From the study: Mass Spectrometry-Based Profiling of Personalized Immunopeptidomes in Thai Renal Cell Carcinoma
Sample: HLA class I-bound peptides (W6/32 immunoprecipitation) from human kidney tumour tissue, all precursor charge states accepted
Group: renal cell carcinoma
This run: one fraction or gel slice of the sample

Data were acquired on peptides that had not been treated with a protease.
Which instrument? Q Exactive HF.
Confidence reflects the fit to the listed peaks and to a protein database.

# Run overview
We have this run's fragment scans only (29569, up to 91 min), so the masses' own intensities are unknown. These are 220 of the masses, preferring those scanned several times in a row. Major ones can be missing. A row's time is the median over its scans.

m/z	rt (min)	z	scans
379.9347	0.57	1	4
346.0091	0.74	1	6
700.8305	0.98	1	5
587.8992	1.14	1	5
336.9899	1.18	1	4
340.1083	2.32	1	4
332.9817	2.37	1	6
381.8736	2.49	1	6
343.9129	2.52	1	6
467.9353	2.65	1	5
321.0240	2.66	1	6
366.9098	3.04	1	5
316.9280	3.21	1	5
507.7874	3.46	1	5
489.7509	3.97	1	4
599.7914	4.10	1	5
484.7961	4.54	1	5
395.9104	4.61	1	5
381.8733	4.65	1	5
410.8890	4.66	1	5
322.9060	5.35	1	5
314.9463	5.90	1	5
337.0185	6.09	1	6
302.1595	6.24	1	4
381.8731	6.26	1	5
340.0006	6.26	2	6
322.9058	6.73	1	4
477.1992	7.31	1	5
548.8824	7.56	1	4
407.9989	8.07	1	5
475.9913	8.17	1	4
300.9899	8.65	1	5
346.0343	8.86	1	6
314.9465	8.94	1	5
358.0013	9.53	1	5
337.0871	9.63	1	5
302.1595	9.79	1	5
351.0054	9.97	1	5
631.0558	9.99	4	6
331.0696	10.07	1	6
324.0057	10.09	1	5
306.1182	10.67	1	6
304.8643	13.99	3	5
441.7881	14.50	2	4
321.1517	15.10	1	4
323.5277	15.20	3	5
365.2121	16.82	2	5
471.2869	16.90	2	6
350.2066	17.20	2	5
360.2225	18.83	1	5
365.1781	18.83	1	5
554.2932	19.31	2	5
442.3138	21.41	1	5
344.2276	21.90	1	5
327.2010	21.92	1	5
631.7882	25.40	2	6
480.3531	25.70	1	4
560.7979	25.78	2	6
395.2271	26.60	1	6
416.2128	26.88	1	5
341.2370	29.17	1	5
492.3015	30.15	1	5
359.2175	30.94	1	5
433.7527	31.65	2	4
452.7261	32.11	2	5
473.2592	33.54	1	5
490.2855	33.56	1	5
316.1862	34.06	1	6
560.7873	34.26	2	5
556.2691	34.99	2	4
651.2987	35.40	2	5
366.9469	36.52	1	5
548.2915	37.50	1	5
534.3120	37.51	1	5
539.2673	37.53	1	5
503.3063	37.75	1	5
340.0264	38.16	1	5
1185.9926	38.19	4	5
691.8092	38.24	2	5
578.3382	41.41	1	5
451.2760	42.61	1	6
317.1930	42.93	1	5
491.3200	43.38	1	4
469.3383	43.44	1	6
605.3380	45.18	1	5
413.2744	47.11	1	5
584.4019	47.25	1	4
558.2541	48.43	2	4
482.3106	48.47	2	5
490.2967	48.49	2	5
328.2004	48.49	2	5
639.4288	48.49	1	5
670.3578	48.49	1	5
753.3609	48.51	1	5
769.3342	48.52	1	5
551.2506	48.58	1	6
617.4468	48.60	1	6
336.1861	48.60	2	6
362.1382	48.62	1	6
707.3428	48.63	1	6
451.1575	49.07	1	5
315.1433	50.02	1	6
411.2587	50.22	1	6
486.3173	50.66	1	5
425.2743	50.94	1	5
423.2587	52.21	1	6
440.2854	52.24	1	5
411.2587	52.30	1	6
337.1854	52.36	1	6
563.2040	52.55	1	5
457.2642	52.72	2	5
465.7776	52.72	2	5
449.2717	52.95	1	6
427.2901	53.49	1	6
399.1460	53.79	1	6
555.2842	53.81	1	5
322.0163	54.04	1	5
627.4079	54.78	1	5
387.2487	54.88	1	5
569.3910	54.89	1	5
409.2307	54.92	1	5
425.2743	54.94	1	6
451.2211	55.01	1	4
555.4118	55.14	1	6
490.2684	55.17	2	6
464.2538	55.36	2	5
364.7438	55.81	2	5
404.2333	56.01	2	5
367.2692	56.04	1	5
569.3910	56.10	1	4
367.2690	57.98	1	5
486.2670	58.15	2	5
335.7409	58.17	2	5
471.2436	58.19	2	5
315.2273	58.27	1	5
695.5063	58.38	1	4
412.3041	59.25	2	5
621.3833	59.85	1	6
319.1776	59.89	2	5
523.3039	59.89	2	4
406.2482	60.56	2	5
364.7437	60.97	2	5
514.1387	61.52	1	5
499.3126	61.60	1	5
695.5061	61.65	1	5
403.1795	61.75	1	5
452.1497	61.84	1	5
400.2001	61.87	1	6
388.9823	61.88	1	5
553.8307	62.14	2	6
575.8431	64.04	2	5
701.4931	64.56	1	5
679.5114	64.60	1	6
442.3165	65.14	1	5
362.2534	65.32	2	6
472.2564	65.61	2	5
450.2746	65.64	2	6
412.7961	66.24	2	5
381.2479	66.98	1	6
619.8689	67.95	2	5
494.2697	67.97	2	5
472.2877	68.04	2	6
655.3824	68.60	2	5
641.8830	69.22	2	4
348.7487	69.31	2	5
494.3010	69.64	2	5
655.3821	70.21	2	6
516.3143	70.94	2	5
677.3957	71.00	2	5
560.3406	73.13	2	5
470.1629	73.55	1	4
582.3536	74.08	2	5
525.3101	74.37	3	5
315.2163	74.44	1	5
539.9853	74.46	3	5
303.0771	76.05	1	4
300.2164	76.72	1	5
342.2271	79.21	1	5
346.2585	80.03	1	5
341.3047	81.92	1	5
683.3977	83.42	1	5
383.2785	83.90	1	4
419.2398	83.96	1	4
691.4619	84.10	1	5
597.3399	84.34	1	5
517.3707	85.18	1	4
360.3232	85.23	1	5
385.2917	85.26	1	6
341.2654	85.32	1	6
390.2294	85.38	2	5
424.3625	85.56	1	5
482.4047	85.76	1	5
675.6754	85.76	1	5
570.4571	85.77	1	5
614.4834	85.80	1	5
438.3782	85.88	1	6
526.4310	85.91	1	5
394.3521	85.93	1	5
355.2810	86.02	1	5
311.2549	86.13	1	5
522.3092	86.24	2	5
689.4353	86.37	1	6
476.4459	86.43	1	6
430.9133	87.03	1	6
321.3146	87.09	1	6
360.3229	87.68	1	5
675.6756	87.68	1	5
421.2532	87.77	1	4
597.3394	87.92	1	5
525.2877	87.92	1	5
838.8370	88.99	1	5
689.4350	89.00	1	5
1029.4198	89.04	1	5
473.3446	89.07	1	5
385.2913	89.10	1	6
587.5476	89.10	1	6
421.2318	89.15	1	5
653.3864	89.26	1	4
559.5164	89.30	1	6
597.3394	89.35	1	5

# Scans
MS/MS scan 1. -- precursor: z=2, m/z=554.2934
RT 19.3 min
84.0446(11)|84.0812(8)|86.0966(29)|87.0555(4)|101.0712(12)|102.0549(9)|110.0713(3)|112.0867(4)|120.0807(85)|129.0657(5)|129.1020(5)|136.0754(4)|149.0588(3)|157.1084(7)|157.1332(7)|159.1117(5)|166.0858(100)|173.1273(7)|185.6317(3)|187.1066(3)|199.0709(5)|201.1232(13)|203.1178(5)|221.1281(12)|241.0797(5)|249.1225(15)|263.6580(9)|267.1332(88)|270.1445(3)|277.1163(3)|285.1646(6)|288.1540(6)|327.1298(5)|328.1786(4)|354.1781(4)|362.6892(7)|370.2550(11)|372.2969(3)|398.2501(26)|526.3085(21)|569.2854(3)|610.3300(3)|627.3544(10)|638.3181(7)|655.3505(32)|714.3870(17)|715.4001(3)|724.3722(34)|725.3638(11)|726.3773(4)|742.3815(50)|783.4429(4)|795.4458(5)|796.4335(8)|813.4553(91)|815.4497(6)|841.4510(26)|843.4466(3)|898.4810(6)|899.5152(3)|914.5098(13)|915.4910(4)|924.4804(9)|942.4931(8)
Matched peaks: 84.0446 (immonium E-H2O); 86.0966 (immonium L/I); 101.0712 (immonium Q); 102.0549 (immonium E); 112.0867 (immonium R-NH3); 120.0807 (immonium F); 159.1117 (int(SV-CO)); 166.0858 (y(1)); 173.1273 (int(VT-CO)); 187.1066 (int(SV)); 201.1232 (int(VT)); 249.1225 (y(2)-H2O); 263.6580 (b(4)^2); 267.1332 (y(2)); 270.1445 (int(SVT-H2O)); 285.1646 (b(2)); 288.1540 (int(SVT)); 328.1786 (b(5)^2); 362.6892 (b(6)-H2O^2); 370.2550 (a(3)); 398.2501 (b(3)); 526.3085 (b(4)); 627.3544 (a(5)); 638.3181 (b(5)-NH3); 655.3505 (b(5)); 714.3870 (a(6)); 724.3722 (b(6)-H2O); 742.3815 (b(6)); 813.4553 (a(7)); 841.4510 (b(7)); 924.4804 (b(8)-H2O); 942.4931 (b(8))
Suggested sequence: RQIQESVTF [confident, 99%]
Source protein: Ankyrin-2 (ANK2, Q01484)

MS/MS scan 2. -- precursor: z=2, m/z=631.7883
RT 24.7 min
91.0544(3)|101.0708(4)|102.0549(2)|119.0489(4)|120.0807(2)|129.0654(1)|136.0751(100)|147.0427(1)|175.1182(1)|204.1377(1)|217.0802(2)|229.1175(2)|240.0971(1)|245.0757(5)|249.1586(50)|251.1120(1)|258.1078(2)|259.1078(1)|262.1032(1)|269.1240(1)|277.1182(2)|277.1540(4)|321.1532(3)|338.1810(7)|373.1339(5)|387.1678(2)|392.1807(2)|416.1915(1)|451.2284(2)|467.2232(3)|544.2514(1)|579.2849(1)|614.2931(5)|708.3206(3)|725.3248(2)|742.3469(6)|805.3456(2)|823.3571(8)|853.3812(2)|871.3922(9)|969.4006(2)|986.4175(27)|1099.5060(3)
Matched peaks: 101.0708 (immonium Q); 102.0549 (immonium E); 120.0807 (immonium F); 136.0751 (immonium Y); 217.0802 (int(DE-CO)); 229.1175 (int(ID)); 240.0971 (int(EQ-H2O)); 245.0757 (int(DE)); 249.1586 (a(2)); 258.1078 (int(EQ)); 259.1078 (int(FE-H2O)); 277.1182 (int(FE)); 277.1540 (b(2)); 321.1532 (y(2)-NH3); 338.1810 (y(2)); 373.1339 (int(DEQ)); 392.1807 (b(3)); 467.2232 (y(3)); 614.2931 (y(4)); 725.3248 (y(5)-NH3); 742.3469 (y(5)); 853.3812 (y(6)-H2O); 871.3922 (y(6)); 969.4006 (y(7)-NH3); 986.4175 (y(7)); 1099.5060 (y(8))
Suggested sequence: YIDEQFERY [confident, 99%]
Source protein: Septin-2 (SEPTIN2, Q15019)

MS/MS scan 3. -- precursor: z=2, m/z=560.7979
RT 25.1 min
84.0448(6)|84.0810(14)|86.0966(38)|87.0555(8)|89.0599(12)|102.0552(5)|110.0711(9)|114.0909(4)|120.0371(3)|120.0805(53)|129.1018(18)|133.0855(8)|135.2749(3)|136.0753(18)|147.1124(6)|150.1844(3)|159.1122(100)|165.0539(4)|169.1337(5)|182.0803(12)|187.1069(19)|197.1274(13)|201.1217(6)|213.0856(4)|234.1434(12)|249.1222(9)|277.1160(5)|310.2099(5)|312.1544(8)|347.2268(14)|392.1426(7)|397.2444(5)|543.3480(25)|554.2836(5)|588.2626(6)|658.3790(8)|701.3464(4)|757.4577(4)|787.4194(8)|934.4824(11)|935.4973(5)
Matched peaks: 84.0448 (immonium E-H2O); 84.0810 (immonium K-NH3); 86.0966 (immonium L/I); 102.0552 (immonium E); 120.0805 (immonium F); 129.1018 (y(1)-H2O); 147.1124 (y(1)); 159.1122 (a(2)); 169.1337 (int(PV-CO)); 187.1069 (b(2)); 197.1274 (int(PV)); 201.1217 (int(IS)); 213.0856 (int(DP)); 234.1434 (y(2)); 249.1222 (int(FE-CO)); 277.1160 (int(FE)); 310.2099 (int(PVI)); 312.1544 (int(DPV)); 347.2268 (y(3)); 392.1426 (int(FED)); 397.2444 (int(PVIS)); 543.3480 (y(5)); 658.3790 (y(6)); 787.4194 (y(7)); 934.4824 (y(8))
Suggested sequence: SVFEDPVISK [confident, 99%]
Source protein: Small ribosomal subunit protein uS7m (MRPS7, Q9Y2R9)

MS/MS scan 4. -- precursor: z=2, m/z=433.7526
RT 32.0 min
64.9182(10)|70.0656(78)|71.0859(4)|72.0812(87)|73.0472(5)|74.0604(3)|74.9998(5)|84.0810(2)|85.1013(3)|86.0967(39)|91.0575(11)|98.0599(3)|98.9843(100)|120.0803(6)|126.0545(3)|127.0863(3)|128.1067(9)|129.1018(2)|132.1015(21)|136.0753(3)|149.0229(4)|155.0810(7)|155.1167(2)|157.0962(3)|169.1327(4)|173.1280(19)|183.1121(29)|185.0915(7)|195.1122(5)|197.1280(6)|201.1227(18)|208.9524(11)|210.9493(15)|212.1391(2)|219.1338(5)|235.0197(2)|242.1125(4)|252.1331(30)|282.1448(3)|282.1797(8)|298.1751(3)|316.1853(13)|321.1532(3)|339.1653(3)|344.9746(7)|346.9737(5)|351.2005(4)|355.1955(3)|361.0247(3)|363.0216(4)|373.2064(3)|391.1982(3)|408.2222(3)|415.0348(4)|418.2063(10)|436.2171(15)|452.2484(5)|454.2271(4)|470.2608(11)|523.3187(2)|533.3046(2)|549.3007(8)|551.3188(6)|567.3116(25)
Matched peaks: 70.0656 (immonium P); 72.0812 (immonium V); 74.0604 (immonium T); 86.0967 (immonium L/I); 127.0863 (int(PG-CO)); 132.1015 (y(1)); 155.0810 (int(PG)); 157.0962 (int(PS-CO)); 169.1327 (int(VP-CO)); 173.1280 (a(2)); 183.1121 (b(2)-H2O); 185.0915 (int(PS)); 195.1122 (int(PP)); 197.1280 (int(VP)); 201.1227 (b(2)); 219.1338 (y(2)); 242.1125 (int(GPS)); 252.1331 (int(PPG)); 282.1797 (b(3)-H2O); 298.1751 (y(3)-H2O); 316.1853 (y(3)); 339.1653 (int(PGPS)); 351.2005 (int(VPPG)); 355.1955 (y(4)-H2O); 373.2064 (y(4)); 436.2171 (int(PPGPS)); 452.2484 (y(5)-H2O); 470.2608 (y(5)); 523.3187 (a(6)); 533.3046 (b(6)-H2O); 549.3007 (y(6)-H2O); 551.3188 (b(6)); 567.3116 (y(6))
Suggested sequence: VTVPPGPSL [confident, 99%]
Source protein: Putative PIP5K1A and PSMD4-like protein (PIPSL, A2A3N6) (or a close relative)

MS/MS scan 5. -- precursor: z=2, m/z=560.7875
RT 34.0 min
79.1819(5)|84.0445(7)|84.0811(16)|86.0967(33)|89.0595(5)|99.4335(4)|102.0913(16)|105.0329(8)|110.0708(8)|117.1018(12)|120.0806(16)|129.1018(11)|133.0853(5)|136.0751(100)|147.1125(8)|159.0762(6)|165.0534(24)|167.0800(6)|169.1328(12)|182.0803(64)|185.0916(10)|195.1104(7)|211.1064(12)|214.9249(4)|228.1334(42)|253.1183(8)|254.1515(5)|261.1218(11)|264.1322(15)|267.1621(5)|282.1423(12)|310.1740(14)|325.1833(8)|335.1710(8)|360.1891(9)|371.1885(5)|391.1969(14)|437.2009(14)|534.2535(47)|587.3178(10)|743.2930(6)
Matched peaks: 84.0445 (immonium Q-NH3); 136.0751 (immonium Y); 159.0762 (int(SA)); 167.0800 (int(PS-H2O)); 182.0803 (y(1)); 185.0916 (int(PS)); 195.1104 (int(PP)); 211.1064 (b(2)-NH3); 228.1334 (b(2)); 253.1183 (y(2)); 261.1218 (int(YP)); 264.1322 (int(PPS-H2O)); 282.1423 (int(PPS)); 360.1891 (int(YPV)); 391.1969 (b(3)); 437.2009 (y(4)); 534.2535 (y(5)); 587.3178 (b(5))
Suggested sequence: VQYPVPPSAY [confident, 99%]
Source protein: Pepsin A-4 (PGA4, P0DJD7) (or a close relative)

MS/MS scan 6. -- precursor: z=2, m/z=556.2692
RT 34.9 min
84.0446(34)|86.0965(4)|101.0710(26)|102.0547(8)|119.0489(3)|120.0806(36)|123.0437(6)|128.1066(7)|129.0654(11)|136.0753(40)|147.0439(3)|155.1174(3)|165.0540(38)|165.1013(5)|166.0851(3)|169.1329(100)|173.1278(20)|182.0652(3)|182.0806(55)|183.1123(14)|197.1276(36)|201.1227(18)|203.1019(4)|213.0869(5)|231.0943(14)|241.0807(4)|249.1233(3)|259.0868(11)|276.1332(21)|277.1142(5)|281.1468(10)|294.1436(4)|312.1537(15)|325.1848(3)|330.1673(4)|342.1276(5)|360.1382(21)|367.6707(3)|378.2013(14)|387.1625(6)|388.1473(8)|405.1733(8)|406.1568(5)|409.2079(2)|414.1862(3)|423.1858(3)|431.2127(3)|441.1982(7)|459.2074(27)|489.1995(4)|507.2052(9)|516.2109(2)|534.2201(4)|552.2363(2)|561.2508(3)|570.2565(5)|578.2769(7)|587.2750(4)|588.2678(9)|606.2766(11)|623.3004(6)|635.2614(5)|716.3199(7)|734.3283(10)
Matched peaks: 84.0446 (immonium E-H2O); 101.0710 (immonium Q); 102.0547 (immonium E); 120.0806 (immonium F); 136.0753 (immonium Y); 173.1278 (a(2)); 182.0806 (y(1)); 183.1123 (b(2)-H2O); 201.1227 (b(2)); 281.1468 (y(2)); 312.1537 (b(3)-H2O); 325.1848 (int(QPV)); 330.1673 (b(3)); 342.1276 (int(TEE-H2O)); 360.1382 (int(TEE)); 378.2013 (y(3)); 387.1625 (int(EFQ-H2O)); 388.1473 (int(EEF-H2O)); 405.1733 (int(EFQ)); 406.1568 (int(EEF)); 431.2127 (a(4)); 441.1982 (b(4)-H2O); 459.2074 (b(4)); 507.2052 (int(TEEF)); 534.2201 (int(EEFQ)); 578.2769 (a(5)); 588.2678 (b(5)-H2O); 606.2766 (b(5)); 716.3199 (b(6)-H2O); 734.3283 (b(6))
Suggested sequence: VTEEFQPVY [confident, 99%]
Source protein: Integrin beta-1 (ITGB1, P05556)

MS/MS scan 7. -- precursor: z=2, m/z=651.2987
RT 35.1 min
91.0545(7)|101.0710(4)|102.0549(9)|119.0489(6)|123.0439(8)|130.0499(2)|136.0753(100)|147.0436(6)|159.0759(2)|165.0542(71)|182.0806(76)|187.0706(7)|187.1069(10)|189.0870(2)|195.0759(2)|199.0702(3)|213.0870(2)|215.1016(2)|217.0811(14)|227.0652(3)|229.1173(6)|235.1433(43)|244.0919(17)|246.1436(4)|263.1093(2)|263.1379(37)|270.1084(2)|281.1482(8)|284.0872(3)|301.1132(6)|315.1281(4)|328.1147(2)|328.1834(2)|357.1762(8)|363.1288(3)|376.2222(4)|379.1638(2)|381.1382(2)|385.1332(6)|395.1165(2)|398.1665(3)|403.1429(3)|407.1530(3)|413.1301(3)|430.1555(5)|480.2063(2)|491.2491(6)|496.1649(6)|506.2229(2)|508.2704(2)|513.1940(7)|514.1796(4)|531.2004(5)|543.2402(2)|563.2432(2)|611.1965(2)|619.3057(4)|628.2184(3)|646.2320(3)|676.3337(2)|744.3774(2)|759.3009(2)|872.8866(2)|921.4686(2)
Matched peaks: 101.0710 (immonium Q); 102.0549 (immonium E); 136.0753 (immonium Y); 159.0759 (int(GE-CO)); 182.0806 (y(1)); 187.0706 (int(GE)); 187.1069 (int(DV-CO)); 189.0870 (int(TD-CO)); 199.0702 (int(TD-H2O)); 215.1016 (int(DV)); 217.0811 (int(TD)); 229.1173 (int(ID)); 235.1433 (a(2)); 244.0919 (int(DQ)); 263.1379 (b(2)); 281.1482 (y(2)); 301.1132 (int(DQG)); 315.1281 (int(QGE)); 328.1834 (int(VID)); 357.1762 (int(IDQ)); 376.2222 (b(3)); 403.1429 (int(GETD)); 430.1555 (int(DQGE)); 491.2491 (b(4)); 619.3057 (b(5)); 676.3337 (b(6))
Suggested sequence: YVIDQGETDVY [confident, 99%]
Source protein: cAMP-dependent protein kinase type I-alpha regulatory subunit (PRKAR1A, P10644)

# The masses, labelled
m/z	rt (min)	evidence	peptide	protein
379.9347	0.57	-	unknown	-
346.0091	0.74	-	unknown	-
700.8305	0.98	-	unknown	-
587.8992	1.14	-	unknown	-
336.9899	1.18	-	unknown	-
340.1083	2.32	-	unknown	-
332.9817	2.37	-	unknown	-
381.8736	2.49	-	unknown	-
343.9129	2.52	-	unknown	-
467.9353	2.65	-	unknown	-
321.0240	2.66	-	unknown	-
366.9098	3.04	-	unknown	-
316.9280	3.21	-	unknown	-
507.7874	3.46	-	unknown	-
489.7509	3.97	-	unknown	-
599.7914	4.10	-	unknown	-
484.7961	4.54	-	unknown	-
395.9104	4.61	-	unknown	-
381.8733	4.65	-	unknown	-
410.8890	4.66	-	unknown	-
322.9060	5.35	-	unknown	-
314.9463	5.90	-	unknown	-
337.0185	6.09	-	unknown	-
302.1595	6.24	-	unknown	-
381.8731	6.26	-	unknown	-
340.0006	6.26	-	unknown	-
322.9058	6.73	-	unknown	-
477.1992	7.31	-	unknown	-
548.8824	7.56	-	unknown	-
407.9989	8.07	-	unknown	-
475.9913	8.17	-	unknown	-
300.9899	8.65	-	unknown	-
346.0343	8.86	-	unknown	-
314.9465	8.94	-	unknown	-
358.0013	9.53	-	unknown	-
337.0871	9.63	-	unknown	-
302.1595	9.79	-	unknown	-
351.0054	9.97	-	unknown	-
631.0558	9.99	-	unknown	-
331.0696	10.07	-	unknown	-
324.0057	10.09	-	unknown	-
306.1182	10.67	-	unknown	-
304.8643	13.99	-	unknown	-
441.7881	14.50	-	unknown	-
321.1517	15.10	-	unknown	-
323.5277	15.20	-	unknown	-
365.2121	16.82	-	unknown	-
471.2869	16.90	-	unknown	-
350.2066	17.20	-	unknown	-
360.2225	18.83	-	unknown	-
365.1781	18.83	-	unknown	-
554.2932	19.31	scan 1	RQIQESVTF	ANK2
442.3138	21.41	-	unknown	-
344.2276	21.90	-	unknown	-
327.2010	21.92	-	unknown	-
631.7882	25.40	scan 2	YIDEQFERY	SEPTIN2
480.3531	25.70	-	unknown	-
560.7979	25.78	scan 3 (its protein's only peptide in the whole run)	SVFEDPVISK	MRPS7 (rests on one peptide)
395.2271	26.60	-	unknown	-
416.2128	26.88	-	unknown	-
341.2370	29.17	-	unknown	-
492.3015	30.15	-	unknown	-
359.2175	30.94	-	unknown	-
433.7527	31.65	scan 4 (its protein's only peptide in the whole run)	VTVPPGPSL	PIPSL (or a close relative) (rests on one peptide)
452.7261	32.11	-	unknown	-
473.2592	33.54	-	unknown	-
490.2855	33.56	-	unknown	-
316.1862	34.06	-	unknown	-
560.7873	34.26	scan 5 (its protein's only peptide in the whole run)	VQYPVPPSAY	PGA4 (or a close relative) (rests on one peptide)
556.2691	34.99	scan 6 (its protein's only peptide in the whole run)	VTEEFQPVY	ITGB1 (rests on one peptide)
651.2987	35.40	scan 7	YVIDQGETDVY	PRKAR1A
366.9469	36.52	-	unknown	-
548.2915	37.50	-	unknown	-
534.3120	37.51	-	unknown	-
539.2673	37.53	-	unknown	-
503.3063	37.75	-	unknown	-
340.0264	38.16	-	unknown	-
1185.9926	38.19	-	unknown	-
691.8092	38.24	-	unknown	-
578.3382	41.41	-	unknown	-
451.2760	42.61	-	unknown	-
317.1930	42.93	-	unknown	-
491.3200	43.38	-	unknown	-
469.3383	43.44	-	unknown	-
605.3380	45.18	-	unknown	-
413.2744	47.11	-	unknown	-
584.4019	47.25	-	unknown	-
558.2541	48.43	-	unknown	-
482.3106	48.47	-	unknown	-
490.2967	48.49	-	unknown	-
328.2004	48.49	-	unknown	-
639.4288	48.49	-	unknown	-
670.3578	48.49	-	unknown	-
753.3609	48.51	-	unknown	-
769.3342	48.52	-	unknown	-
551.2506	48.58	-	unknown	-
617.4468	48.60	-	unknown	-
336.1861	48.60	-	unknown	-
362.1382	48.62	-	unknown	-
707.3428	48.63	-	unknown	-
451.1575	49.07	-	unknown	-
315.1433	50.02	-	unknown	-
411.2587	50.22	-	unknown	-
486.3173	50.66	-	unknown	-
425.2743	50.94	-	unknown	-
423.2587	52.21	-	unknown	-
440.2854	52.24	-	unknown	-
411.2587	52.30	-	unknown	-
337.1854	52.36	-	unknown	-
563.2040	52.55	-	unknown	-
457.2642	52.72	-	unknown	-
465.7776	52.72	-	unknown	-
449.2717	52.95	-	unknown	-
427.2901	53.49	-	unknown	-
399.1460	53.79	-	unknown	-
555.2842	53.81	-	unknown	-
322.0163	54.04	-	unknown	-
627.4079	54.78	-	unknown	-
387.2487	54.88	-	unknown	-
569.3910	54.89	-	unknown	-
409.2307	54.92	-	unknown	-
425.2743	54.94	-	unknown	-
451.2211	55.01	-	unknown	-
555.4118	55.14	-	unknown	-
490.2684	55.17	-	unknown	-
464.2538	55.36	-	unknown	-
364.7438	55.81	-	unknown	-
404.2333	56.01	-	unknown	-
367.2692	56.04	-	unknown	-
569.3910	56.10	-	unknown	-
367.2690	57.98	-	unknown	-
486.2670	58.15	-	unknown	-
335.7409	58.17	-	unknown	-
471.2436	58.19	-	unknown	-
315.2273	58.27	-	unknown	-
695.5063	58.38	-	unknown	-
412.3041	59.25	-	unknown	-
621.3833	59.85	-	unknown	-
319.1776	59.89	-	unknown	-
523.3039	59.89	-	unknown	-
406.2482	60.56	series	probably an ethoxylated polymer, one of a series 44.026 Da apart in neutral mass	-
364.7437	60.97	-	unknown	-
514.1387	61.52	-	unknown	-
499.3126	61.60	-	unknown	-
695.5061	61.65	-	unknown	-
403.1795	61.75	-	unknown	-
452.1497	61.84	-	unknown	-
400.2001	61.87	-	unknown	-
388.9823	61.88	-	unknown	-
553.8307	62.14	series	probably an ethoxylated polymer, one of a series 44.026 Da apart in neutral mass	-
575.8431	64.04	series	probably an ethoxylated polymer, one of a series 44.026 Da apart in neutral mass	-
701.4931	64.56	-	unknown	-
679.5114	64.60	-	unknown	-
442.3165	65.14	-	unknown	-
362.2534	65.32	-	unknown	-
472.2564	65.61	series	probably an ethoxylated polymer, one of a series 44.026 Da apart in neutral mass	-
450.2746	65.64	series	probably an ethoxylated polymer, one of a series 44.026 Da apart in neutral mass	-
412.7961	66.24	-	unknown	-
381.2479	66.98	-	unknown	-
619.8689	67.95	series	probably an ethoxylated polymer, one of a series 44.026 Da apart in neutral mass	-
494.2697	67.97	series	probably an ethoxylated polymer, one of a series 44.026 Da apart in neutral mass	-
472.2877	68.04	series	probably an ethoxylated polymer, one of a series 44.026 Da apart in neutral mass	-
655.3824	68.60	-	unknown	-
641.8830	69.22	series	probably an ethoxylated polymer, one of a series 44.026 Da apart in neutral mass	-
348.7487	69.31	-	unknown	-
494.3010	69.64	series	probably an ethoxylated polymer, one of a series 44.026 Da apart in neutral mass	-
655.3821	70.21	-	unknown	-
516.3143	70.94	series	probably an ethoxylated polymer, one of a series 44.026 Da apart in neutral mass	-
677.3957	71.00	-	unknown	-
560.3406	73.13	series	probably an ethoxylated polymer, one of a series 44.026 Da apart in neutral mass	-
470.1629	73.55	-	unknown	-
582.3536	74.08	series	probably an ethoxylated polymer, one of a series 44.026 Da apart in neutral mass	-
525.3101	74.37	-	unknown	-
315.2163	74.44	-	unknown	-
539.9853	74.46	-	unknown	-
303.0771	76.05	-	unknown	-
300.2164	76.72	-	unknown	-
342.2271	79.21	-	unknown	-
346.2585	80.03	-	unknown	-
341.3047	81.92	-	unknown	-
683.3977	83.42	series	probably an ethoxylated polymer, one of a series 44.026 Da apart in neutral mass	-
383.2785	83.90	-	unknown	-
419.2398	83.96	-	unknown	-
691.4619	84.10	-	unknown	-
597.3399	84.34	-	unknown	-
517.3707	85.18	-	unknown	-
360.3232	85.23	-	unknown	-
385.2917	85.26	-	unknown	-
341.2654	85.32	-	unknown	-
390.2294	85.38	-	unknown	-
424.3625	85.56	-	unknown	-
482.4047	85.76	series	probably an ethoxylated polymer, one of a series 44.026 Da apart in neutral mass	-
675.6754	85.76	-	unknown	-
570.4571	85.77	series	probably an ethoxylated polymer, one of a series 44.026 Da apart in neutral mass	-
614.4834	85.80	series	probably an ethoxylated polymer, one of a series 44.026 Da apart in neutral mass	-
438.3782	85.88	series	probably an ethoxylated polymer, one of a series 44.026 Da apart in neutral mass	-
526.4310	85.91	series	probably an ethoxylated polymer, one of a series 44.026 Da apart in neutral mass	-
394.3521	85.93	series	probably an ethoxylated polymer, one of a series 44.026 Da apart in neutral mass	-
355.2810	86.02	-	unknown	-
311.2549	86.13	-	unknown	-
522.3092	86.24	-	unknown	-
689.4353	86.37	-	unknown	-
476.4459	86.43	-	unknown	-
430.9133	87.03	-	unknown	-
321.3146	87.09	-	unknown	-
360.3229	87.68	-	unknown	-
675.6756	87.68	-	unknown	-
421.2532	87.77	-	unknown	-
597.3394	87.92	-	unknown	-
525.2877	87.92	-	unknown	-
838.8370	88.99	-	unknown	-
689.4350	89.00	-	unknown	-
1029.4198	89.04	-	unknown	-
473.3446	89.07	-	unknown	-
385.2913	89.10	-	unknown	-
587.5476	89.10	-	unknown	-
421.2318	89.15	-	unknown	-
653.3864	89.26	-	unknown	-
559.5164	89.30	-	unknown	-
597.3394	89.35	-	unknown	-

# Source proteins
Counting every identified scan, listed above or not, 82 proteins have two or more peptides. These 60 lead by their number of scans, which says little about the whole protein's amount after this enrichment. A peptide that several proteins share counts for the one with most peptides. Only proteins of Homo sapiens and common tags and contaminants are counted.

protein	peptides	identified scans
Perilipin-2 (PLIN2, Q99541)	3	86
Heat shock cognate 71 kDa protein (HSPA8, P11142)	3	7
Protein transport protein Sec23B (SEC23B, Q15437)	3	7
Talin-1 (TLN1, Q9Y490)	5	6
Fructose-bisphosphate aldolase A (ALDOA, P04075)	4	6
Fibrinogen beta chain (FGB, P02675)	4	6
Nesprin-2 (SYNE2, Q8WXH0)	4	6
Histone H4 (H4C1, P62805)	2	6
Ankyrin-2 (ANK2, Q01484)	2	6
Clathrin heavy chain 1 (CLTC, Q00610)	5	5
E3 ubiquitin/ISG15 ligase TRIM25 (TRIM25, Q14258)	2	5
Thioredoxin-interacting protein (TXNIP, Q9H3M7)	2	5
Histone H1.4 (H1-4, P10412) (or a close relative)	4	4
Ubiquitin-ribosomal protein eL40 fusion protein (UBA52, P62987) (or a close relative)	3	4
Fibrinogen gamma chain (FGG, P02679)	3	4
Septin-2 (SEPTIN2, Q15019)	2	4
Small ribosomal subunit protein uS14 (RPS29, P62273)	2	4
Endoplasmic reticulum aminopeptidase 2 (ERAP2, Q6P179)	2	4
Large ribosomal subunit protein eL8 (RPL7A, P62424)	2	4
Ceruloplasmin (CP, P00450)	2	4
Short-chain dehydrogenase/reductase 3 (DHRS3, O75911)	2	4
Probable ATP-dependent RNA helicase DDX6 (DDX6, P26196)	3	3
Hemoglobin subunit alpha (HBA1, P69905)	3	3
Cytoplasmic FMR1-interacting protein 1 (CYFIP1, Q7L576)	3	3
DNA-dependent protein kinase catalytic subunit (PRKDC, P78527)	3	3
CCR4-NOT transcription complex subunit 1 (CNOT1, A5YKK6)	3	3
Clathrin interactor 1 (CLINT1, Q14677)	3	3
Hexokinase-2 (HK2, P52789)	3	3
Gamma-interferon-inducible protein 16 (IFI16, Q16666)	3	3
T-complex protein 1 subunit gamma (CCT3, P49368)	2	3
Neuroblast differentiation-associated protein AHNAK (AHNAK, Q09666)	2	3
Sodium/potassium-transporting ATPase subunit alpha-1 (ATP1A1, P05023)	2	3
Protein zyg-11 homolog B (ZYG11B, Q9C0D3)	2	3
Erbin (ERBIN, Q96RT1)	2	3
NADH dehydrogenase [ubiquinone] 1 alpha subcomplex subunit 11 (NDUFA11, Q86Y39)	2	3
Multidrug resistance-associated protein 1 (ABCC1, P33527)	2	3
Derlin-1 (DERL1, Q9BUN8)	2	3
Apoptosis inhibitor 5 (API5, Q9BZZ5)	2	2
DNA damage-binding protein 1 (DDB1, Q16531)	2	2
Translation factor GUF1, mitochondrial (GUF1, Q8N442)	2	2
InaD-like protein (PATJ, Q8NI35)	2	2
Low-density lipoprotein receptor-related protein 2 (LRP2, P98164)	2	2
Sterile alpha motif domain-containing protein 9-like (SAMD9L, Q8IVG5)	2	2
Sorbin and SH3 domain-containing protein 1 (SORBS1, Q9BX66)	2	2
Beta-hexosaminidase subunit alpha (HEXA, P06865)	2	2
Vesicular integral-membrane protein VIP36 (LMAN2, Q12907)	2	2
Stearoyl-CoA desaturase 5 (SCD5, Q86SK9)	2	2
Aquaporin-3 (AQP3, Q92482)	2	2
CAAX prenyl protease 1 homolog (ZMPSTE24, O75844)	2	2
V-type proton ATPase subunit B, brain isoform (ATP6V1B2, P21281)	2	2
ATP-binding cassette sub-family D member 1 (ABCD1, P33897)	2	2
GTP-binding nuclear protein Ran (RAN, P62826)	2	2
E3 SUMO-protein ligase RanBP2 (RANBP2, P49792)	2	2
Cathepsin D (CTSD, P07339)	2	2
DDB1- and CUL4-associated factor 13 (DCAF13, Q9NV06)	2	2
Protein numb homolog (NUMB, P49757)	2	2
Vimentin (VIM, P08670)	2	2
F-actin-capping protein subunit alpha-2 (CAPZA2, P47755)	2	2
Myosin-11 (MYH11, P35749)	2	2
Sulfhydryl oxidase 1 (QSOX1, O00391)	2	2